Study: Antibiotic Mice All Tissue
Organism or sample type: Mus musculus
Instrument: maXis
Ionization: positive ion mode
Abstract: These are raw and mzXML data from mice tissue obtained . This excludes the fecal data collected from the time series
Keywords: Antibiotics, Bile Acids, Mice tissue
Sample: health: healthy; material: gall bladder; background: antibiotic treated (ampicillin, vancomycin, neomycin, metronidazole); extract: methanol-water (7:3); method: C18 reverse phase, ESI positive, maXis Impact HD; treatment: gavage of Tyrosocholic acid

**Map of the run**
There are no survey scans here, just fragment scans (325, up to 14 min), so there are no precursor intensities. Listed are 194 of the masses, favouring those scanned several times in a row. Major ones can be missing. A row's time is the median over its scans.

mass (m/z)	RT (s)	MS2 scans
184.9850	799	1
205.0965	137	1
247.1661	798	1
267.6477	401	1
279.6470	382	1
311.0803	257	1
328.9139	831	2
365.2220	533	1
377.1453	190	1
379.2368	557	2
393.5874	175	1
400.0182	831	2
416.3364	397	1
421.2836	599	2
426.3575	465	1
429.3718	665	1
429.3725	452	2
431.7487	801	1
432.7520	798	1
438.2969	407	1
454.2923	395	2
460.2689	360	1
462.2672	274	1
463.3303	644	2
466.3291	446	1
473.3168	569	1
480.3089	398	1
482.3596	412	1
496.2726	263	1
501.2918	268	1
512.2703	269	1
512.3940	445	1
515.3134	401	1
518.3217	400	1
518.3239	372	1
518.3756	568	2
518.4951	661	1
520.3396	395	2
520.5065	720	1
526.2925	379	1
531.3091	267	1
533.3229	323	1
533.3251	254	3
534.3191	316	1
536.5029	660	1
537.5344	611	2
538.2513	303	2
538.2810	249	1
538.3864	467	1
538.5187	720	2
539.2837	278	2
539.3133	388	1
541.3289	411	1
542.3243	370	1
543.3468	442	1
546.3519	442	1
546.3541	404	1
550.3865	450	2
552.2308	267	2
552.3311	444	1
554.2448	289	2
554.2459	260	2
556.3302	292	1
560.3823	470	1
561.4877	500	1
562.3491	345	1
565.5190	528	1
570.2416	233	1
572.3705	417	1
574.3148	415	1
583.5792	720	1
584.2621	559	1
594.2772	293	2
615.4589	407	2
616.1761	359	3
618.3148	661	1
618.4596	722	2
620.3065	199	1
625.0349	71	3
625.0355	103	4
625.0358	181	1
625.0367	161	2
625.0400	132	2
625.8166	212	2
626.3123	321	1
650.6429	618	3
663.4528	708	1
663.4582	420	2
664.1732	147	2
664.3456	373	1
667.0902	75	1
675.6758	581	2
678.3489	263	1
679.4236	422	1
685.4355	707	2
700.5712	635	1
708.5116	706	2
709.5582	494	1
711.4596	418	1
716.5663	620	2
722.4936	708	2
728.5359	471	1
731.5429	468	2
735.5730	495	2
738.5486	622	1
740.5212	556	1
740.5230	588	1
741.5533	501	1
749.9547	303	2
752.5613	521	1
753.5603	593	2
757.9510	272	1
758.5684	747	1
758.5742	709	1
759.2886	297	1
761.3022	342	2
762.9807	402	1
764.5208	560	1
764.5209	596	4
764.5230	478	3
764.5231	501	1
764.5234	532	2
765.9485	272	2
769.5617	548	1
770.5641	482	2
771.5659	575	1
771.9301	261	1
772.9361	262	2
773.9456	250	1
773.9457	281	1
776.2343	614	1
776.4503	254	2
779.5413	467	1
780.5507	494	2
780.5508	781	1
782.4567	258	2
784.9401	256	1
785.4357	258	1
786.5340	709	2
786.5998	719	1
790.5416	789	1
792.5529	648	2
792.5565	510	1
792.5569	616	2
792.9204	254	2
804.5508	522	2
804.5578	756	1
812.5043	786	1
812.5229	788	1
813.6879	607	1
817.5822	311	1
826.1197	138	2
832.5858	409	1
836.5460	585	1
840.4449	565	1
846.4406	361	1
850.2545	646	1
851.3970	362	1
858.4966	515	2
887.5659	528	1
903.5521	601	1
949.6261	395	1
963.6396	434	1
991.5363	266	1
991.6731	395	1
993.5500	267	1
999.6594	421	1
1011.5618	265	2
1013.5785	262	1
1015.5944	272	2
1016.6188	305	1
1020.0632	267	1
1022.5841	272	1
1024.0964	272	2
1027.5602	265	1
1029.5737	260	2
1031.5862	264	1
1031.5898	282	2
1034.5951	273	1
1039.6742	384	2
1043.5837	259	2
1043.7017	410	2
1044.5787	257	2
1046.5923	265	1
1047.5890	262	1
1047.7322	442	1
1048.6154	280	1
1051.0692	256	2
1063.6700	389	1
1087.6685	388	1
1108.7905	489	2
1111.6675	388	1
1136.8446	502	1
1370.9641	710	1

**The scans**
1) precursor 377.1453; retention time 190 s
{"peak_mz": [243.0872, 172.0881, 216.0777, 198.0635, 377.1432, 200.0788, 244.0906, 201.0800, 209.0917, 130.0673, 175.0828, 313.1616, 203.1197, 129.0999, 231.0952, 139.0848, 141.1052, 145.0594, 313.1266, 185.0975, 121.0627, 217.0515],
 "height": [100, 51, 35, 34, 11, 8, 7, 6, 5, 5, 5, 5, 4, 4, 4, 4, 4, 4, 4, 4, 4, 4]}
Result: [M+H]+ of C17H20N4O6. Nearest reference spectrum Riboflavin, Cc1cc2nc3c(=O)[nH]c(=O)nc-3n(CC(O)C(O)C(O)CO)c2cc1C; the fit is partial, so an isomer is as likely. Compound class: Organoheterocyclic compounds > Pteridines and derivatives.
Annotated peaks: m/z 377.1432 precursor; m/z 243.0872 C12H11N4O2+; m/z 216.0777 C13H12O3+•; m/z 198.0635 C8H10N2O4+•; m/z 172.0881 C12H12O+•

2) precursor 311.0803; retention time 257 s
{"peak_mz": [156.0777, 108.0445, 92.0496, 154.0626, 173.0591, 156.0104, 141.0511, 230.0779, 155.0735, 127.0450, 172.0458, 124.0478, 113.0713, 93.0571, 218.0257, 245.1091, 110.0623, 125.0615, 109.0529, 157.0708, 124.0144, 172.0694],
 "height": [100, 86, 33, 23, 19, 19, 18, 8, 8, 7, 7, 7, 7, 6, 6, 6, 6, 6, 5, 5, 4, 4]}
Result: Putatively Sulfadimethoxine (C12H14N4O4S, [M+H]+): COc1cc(NS(=O)(=O)c2ccc(N)cc2)nc(OC)n1.
Annotated peaks: m/z 156.0104 C6H6NO2S+ from *S(=O)(=O)c1ccc(N)cc1; m/z 154.0626 C8H10O3+•; m/z 108.0445 C6H6NO+; m/z 92.0496 C6H6N+ from *c1ccc(N)cc1

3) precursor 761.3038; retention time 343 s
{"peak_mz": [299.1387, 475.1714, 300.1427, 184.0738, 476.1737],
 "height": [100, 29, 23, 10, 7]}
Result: [M+H]+ of C39H44N4O12; a weak lead is Bilirubin glucuronide, C=CC1=C(C)C(=Cc2[nH]c(Cc3[nH]c(C=C4NC(=O)C(C)=C4C=C)c(C)c3CCC(=O)O)c(CCC(=O)OC3OC(C(=O)O)C(O)C(O)C3O)c2C)NC1=O or something close to it. Likely class: Tetrapyrroles and derivatives.
Annotated peaks: m/z 475.1714 C23H27N2O9+; m/z 299.1387 C17H19N2O3+
Possible structures for C39H44N4O12 [M+H]+ (probability): Bilirubin glucuronide, C=CC1=C(C)C(=Cc2[nH]c(Cc3[nH]c(C=C4NC(=O)C(C)=C4C=C)c(C)c3CCC(=O)O)c(CCC(=O)OC3OC(C(=O)O)C(O)C(O)C3O)c2C)NC1=O, p=0.23; mono(glucosyluronic acid)bilirubin, C=CC1=C(C)C(=Cc2[nH]c(Cc3[nH]c(C=C4NC(=O)C(C)=C4C=C)c(C)c3CCC(=O)OC3OC(C(=O)O)C(O)C(O)C3O)c(CCC(=O)O)c2C)NC1=O, p=0.21; C=CC1=C(C)C(=Cc2[nH]c(Cc3[nH]c(C=C4NC(=O)C(C)=C4C=C)c(C)c3CCC(=O)O)c(CCC(=O)OC3C(O)C(O)OC(C(=O)O)C3O)c2C)NC1=O, p=0.03; C=CC1=C(C)C(=Cc2[nH]c(Cc3[nH]c(C=C4NC(=O)C(C)=C4C=C)c(C)c3CCC(=O)O)c(CCC(=O)OC3C(O)OC(C(=O)O)C(O)C3O)c2C)NC1=O, p=0.03; not listed, p=0.50

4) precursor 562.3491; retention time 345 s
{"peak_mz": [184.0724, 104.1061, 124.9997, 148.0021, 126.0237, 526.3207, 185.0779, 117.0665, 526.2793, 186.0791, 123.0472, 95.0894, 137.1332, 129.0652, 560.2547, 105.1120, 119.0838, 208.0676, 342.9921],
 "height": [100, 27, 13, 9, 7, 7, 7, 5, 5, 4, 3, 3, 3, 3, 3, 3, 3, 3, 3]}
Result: Tentatively the lipid PC 20:2 (C28H52NO8P, [M+H]+).
Annotated peaks: m/z 124.9997 C2H6O4P+; m/z 104.1061 C5H14NO+

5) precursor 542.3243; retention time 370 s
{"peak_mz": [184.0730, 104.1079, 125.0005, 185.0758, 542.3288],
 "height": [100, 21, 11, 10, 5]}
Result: Level 3: LPC 20:5 | C28H48NO7P | [M+H]+.
Annotated peaks: m/z 542.3288 precursor; m/z 125.0005 C2H6O4P+; m/z 104.1079 C5H14NO+

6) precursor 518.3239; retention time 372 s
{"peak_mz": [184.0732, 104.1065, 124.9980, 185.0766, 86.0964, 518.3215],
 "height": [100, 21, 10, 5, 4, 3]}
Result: lysophosphatidylcholine; LPC 18:3; C26H48NO7P; [M+H]+.
Annotated peaks: m/z 518.3215 precursor; m/z 104.1065 C5H14NO+; m/z 86.0964 C5H12N+

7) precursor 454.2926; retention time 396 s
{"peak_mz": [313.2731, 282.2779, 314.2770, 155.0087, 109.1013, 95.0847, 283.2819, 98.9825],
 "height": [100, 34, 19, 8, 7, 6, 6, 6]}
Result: Level 3: LPE 16:0 | C21H44NO7P | [M+H]+.
Annotated peaks: m/z 313.2731 C19H37O3+; m/z 282.2779 C18H36NO+; m/z 109.1013 C8H13+; m/z 95.0847 C7H11+

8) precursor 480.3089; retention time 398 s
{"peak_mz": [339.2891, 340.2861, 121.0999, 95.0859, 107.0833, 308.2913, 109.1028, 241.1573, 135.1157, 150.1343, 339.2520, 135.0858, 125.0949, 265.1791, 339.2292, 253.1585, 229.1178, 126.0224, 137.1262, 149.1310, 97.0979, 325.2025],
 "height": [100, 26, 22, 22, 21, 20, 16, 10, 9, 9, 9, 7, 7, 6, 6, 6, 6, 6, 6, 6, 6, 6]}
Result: Level 3: LPE 18:1 | C23H46NO7P | [M+H]+.
Annotated peaks: m/z 339.2891 C21H39O3+; m/z 339.2520 C20H35O4+; m/z 339.2292 C16H36O5P+; m/z 253.1585 C18H21O+; m/z 95.0859 C7H11+

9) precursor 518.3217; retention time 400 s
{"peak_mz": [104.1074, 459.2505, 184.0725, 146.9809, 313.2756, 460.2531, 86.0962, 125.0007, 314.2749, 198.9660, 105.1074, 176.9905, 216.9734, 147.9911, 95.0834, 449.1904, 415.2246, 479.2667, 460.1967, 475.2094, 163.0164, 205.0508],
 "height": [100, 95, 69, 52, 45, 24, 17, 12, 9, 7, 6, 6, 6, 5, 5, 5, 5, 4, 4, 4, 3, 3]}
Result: Tentatively the lipid LPC 16:0 (C24H50NO7P, [M+Na]+).
Annotated peaks: m/z 313.2756 C22H35N+•; m/z 146.9809 C2H5NaO4P+; m/z 104.1074 C5H14NO+; m/z 86.0962 C5H12N+

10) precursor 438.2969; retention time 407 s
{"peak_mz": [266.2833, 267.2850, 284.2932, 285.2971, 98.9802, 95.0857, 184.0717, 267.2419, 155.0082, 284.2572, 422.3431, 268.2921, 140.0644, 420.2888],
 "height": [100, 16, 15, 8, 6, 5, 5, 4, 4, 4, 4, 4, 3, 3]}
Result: Tentatively the lipid LPE O-16:1 (C21H44NO6P, [M+H]+). A better scan would help confirm this.
Annotated peaks: m/z 284.2572 C17H34NO2+; m/z 266.2833 C18H36N+; m/z 95.0857 C7H11+

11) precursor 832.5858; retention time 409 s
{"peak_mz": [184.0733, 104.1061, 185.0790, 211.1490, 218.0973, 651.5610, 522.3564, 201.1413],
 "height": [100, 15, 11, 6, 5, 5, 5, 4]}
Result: Fragments are those of a phosphatidylcholine. Mass fits PC 40:7, C48H82NO8P, as [M+H]+.
Annotated peaks: m/z 104.1061 C5H14NO+

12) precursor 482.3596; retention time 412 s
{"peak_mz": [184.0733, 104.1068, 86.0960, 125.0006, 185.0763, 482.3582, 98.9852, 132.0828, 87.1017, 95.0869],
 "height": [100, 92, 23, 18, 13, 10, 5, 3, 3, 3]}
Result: C24H52NO6P, seen as [M+H]+: LPC O-16:0.
Annotated peaks: m/z 482.3582 precursor; m/z 125.0006 C2H6O4P+; m/z 104.1068 C5H14NO+; m/z 86.0960 C5H12N+

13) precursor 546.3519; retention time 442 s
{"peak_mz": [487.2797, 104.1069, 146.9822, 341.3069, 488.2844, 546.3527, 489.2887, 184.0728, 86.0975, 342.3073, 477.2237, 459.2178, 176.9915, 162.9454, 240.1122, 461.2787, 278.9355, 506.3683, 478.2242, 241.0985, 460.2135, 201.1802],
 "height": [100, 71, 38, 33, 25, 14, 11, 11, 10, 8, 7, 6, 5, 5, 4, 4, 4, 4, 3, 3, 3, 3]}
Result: C26H54NO7P, [M+Na]+: LPC 18:0 or an isomer (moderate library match).
Annotated peaks: m/z 546.3527 precursor; m/z 487.2797 C23H45NaO7P+ loss of C3H9N; m/z 341.3069 C24H39N+•; m/z 146.9822 C2H5NaO4P+; m/z 104.1069 C5H14NO+

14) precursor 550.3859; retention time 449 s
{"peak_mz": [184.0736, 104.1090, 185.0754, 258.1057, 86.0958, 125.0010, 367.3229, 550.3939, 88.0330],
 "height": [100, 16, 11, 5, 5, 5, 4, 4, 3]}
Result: Likely the lipid LPC 20:1 (C28H56NO7P, [M+H]+). Another ion of the same compound would help confirm this.
Annotated peaks: m/z 86.0958 C5H12N+

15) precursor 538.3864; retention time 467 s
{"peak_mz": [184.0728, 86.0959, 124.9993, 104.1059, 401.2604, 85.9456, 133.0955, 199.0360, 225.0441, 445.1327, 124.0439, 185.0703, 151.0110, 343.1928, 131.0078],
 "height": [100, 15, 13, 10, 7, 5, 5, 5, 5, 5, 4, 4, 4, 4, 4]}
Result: Level 3: LPC 19:0 | C27H56NO7P | [M+H]+.
Annotated peaks: m/z 199.0360 C5H12O6P+; m/z 124.9993 C2H6O4P+; m/z 104.1059 C5H14NO+; m/z 86.0959 C5H12N+

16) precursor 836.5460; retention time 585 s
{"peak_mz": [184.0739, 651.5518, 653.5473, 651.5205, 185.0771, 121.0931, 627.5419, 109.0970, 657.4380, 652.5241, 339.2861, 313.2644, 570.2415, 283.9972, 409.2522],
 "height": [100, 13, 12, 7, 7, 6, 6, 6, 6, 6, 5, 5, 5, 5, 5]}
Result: Likely the lipid PS 40:6 (C46H78NO10P, [M+H]+). A better scan would help confirm this.
Annotated peaks: m/z 653.5473 C43H73O4+; m/z 651.5205 C39H71O7+; m/z 409.2522 C30H33O+

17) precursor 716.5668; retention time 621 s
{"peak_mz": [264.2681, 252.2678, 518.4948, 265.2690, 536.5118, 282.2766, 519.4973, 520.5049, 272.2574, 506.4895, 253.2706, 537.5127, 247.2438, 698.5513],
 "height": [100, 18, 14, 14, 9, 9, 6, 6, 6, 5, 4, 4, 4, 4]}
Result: Likely the lipid HexCer 34:1;O3 (C40H77NO9, [M+H]+). A better scan would help confirm this.
Annotated peaks: m/z 518.4948 C34H64NO2+; m/z 272.2574 C16H34NO2+; m/z 264.2681 C18H34N+; m/z 252.2678 C17H34N+

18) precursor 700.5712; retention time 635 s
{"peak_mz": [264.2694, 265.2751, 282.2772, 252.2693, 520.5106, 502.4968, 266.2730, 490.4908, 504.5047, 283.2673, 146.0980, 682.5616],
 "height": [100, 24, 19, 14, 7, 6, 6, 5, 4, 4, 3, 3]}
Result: Fragments are those of a hexosylceramide. Mass fits HexCer 18:1;O2/16:0, C40H77NO8, as [M+H]+. Double-bond positions are not determined.
Annotated peaks: m/z 502.4968 C34H64NO+; m/z 264.2694 C18H34N+; m/z 252.2693 C17H34N+

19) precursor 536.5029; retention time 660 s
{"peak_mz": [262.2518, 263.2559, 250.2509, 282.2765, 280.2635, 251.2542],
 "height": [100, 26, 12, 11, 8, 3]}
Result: Tentatively the lipid Cer 34:2;O2 (C34H65NO3, [M+H]+). Another ion of the same compound would help confirm this.
Annotated peaks: m/z 280.2635 C18H34NO+; m/z 262.2518 C18H32N+

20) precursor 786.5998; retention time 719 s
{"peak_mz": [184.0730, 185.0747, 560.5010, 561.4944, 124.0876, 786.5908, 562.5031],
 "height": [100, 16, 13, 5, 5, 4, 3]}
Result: phosphatidylcholine; PC 36:2; C44H84NO8P; [M+H]+.

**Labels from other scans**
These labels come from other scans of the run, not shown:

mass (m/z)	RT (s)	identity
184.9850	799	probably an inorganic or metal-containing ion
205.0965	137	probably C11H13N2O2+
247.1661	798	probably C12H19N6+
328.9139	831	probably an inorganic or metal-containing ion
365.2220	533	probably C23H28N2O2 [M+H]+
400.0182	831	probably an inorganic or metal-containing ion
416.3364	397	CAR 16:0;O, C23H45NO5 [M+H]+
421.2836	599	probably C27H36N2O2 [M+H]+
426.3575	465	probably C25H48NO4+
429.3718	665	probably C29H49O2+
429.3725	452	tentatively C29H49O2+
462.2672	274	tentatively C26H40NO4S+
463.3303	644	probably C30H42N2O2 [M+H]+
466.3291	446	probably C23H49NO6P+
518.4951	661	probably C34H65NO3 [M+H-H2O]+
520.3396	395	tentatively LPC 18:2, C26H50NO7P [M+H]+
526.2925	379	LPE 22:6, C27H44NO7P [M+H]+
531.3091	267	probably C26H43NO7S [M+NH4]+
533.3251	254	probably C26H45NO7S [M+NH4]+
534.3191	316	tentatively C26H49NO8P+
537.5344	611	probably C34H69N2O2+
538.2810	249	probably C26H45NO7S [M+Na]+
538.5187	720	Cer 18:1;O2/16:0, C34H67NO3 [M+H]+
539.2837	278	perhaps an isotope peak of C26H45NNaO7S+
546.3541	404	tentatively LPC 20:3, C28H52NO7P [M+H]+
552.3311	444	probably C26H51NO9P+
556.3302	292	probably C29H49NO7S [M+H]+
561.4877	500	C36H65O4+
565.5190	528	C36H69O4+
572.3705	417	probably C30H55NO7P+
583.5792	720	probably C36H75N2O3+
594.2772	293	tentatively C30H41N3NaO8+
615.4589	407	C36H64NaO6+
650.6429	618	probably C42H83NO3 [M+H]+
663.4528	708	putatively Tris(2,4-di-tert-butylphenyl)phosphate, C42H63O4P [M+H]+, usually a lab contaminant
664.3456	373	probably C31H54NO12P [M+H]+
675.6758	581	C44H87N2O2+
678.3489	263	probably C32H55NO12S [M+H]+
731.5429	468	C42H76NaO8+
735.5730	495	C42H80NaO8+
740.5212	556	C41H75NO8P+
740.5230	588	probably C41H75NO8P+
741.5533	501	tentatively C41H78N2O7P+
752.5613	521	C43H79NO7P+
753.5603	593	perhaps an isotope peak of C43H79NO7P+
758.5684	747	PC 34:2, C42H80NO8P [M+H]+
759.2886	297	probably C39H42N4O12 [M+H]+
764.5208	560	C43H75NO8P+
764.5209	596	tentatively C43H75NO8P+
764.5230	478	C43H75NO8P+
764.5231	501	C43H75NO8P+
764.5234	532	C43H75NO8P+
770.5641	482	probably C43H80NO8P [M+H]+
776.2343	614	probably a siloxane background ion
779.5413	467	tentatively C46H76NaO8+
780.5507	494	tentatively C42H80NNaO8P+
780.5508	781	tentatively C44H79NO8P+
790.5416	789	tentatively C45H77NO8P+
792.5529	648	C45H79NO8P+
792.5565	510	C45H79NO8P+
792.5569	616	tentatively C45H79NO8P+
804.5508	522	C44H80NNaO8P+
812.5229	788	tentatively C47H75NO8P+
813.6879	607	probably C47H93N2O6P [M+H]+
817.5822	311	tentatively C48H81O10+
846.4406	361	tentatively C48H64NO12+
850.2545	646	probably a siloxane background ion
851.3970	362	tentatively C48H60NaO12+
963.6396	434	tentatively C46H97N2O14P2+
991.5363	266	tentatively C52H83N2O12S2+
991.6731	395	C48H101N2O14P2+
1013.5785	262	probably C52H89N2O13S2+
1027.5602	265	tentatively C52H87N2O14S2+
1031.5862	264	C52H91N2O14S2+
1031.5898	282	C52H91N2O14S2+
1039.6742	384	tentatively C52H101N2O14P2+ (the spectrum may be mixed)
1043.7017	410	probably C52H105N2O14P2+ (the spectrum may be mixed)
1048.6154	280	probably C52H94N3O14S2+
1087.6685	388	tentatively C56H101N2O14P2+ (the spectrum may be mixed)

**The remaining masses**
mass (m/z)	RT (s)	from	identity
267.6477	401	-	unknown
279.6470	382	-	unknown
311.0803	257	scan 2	putatively Sulfadimethoxine, C12H14N4O4S [M+H]+, often an added standard
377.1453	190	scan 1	tentatively Riboflavin or an isomer, C17H20N4O6 [M+H]+
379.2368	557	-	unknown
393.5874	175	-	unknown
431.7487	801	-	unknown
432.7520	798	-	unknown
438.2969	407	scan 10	tentatively LPE O-16:1, C21H44NO6P [M+H]+
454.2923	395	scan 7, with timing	LPE 16:0, C21H44NO7P [M+H]+, though it may just be [M+K]+ of the molecule that gives 416.3364 (CAR 16:0;O)
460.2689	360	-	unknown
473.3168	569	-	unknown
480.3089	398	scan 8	LPE 18:1, C23H46NO7P [M+H]+
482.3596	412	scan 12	putatively LPC O-16:0, C24H52NO6P [M+H]+
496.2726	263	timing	probably [M+H-H2O]+ of the molecule that gives 531.3091 (C26H43NO7S)
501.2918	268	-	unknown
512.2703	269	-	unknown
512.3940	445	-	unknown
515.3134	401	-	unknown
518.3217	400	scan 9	tentatively LPC 16:0, C24H50NO7P [M+Na]+
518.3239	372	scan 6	LPC 18:3, C26H48NO7P [M+H]+
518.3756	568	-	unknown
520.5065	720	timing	probably [M+H-H2O]+ of the molecule that gives 538.5187 (Cer 18:1;O2/16:0)
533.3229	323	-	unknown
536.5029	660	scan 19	tentatively Cer 34:2;O2, C34H65NO3 [M+H]+
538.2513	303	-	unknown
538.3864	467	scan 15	LPC 19:0, C27H56NO7P [M+H]+
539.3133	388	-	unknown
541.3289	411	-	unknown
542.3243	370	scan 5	LPC 20:5, C28H48NO7P [M+H]+
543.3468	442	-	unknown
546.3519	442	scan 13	tentatively LPC 18:0 or an isomer, C26H54NO7P [M+Na]+
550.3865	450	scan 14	likely LPC 20:1, C28H56NO7P [M+H]+
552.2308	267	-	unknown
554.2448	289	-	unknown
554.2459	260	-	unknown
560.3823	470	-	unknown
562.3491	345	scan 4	tentatively PC 20:2, C28H52NO8P [M+H]+
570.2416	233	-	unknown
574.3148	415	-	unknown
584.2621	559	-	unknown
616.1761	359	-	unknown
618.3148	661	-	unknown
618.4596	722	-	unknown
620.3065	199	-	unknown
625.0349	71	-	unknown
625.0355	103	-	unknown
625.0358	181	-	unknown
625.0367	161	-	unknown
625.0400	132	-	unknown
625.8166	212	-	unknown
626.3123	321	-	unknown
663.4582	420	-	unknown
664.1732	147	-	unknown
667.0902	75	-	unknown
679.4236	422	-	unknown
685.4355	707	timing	probably [M+Na]+ of the molecule that gives 663.4528 (putatively Tris(2,4-di-tert-butylphenyl)phosphate), usually a lab contaminant
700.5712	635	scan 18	HexCer 18:1;O2/16:0, C40H77NO8 [M+H]+
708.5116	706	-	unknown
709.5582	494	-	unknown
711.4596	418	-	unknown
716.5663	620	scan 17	likely HexCer 34:1;O3, C40H77NO9 [M+H]+
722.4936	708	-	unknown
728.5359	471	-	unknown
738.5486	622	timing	probably [M+Na]+ of the molecule that gives 716.5663 (likely HexCer 34:1;O3)
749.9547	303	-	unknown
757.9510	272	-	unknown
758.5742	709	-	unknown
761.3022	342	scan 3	tentatively Bilirubin glucuronide or an isomer, C39H44N4O12 [M+H]+
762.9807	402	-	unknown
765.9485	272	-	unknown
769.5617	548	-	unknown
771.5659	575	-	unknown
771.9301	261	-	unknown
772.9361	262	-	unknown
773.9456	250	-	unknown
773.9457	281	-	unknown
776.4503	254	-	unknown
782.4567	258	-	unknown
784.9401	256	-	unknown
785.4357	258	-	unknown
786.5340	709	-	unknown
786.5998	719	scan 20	PC 36:2, C44H84NO8P [M+H]+
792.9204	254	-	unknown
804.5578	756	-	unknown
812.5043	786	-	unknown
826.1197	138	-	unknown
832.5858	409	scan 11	PC 40:7, C48H82NO8P [M+H]+
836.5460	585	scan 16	likely PS 40:6, C46H78NO10P [M+H]+
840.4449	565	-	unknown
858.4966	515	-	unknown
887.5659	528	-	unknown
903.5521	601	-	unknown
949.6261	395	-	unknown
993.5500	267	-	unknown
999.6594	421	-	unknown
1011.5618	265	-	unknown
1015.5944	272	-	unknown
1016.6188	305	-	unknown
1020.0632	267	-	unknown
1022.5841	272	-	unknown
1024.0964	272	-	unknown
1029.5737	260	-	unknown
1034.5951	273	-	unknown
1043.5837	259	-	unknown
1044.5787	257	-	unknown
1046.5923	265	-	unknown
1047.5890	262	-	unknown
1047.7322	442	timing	probably [2M+H]+ of the molecule that gives 546.3519 (tentatively LPC 18:0 or an isomer)
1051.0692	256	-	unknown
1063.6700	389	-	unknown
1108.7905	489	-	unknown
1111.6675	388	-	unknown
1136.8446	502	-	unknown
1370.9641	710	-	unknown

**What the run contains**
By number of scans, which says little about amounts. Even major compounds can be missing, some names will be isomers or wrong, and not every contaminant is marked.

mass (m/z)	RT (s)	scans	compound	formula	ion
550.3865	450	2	likely LPC 20:1	C28H56NO7P	[M+H]+
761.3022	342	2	tentatively Bilirubin glucuronide or an isomer	C39H44N4O12	[M+H]+
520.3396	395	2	tentatively LPC 18:2	C26H50NO7P	[M+H]+
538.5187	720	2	Cer 18:1;O2/16:0	C34H67NO3	[M+H]+
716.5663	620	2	likely HexCer 34:1;O3	C40H77NO9	[M+H]+
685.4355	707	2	putatively Tris(2,4-di-tert-butylphenyl)phosphate, usually a lab contaminant	C42H63O4P	probably [M+Na]+
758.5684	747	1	PC 34:2	C42H80NO8P	[M+H]+
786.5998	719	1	PC 36:2	C44H84NO8P	[M+H]+
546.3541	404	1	tentatively LPC 20:3	C28H52NO7P	[M+H]+
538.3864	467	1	LPC 19:0	C27H56NO7P	[M+H]+
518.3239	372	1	LPC 18:3	C26H48NO7P	[M+H]+
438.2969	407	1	tentatively LPE O-16:1	C21H44NO6P	[M+H]+
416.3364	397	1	CAR 16:0;O	C23H45NO5	[M+H]+
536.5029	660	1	tentatively Cer 34:2;O2	C34H65NO3	[M+H]+
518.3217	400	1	tentatively LPC 16:0	C24H50NO7P	[M+Na]+
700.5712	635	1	HexCer 18:1;O2/16:0	C40H77NO8	[M+H]+
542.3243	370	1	LPC 20:5	C28H48NO7P	[M+H]+
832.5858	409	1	PC 40:7	C48H82NO8P	[M+H]+
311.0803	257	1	putatively Sulfadimethoxine, often an added standard	C12H14N4O4S	[M+H]+
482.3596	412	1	putatively LPC O-16:0	C24H52NO6P	[M+H]+
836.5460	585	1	likely PS 40:6	C46H78NO10P	[M+H]+
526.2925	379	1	LPE 22:6	C27H44NO7P	[M+H]+
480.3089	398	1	LPE 18:1	C23H46NO7P	[M+H]+
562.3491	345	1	tentatively PC 20:2	C28H52NO8P	[M+H]+
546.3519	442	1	tentatively LPC 18:0 or an isomer	C26H54NO7P	[M+Na]+
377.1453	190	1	tentatively Riboflavin or an isomer	C17H20N4O6	[M+H]+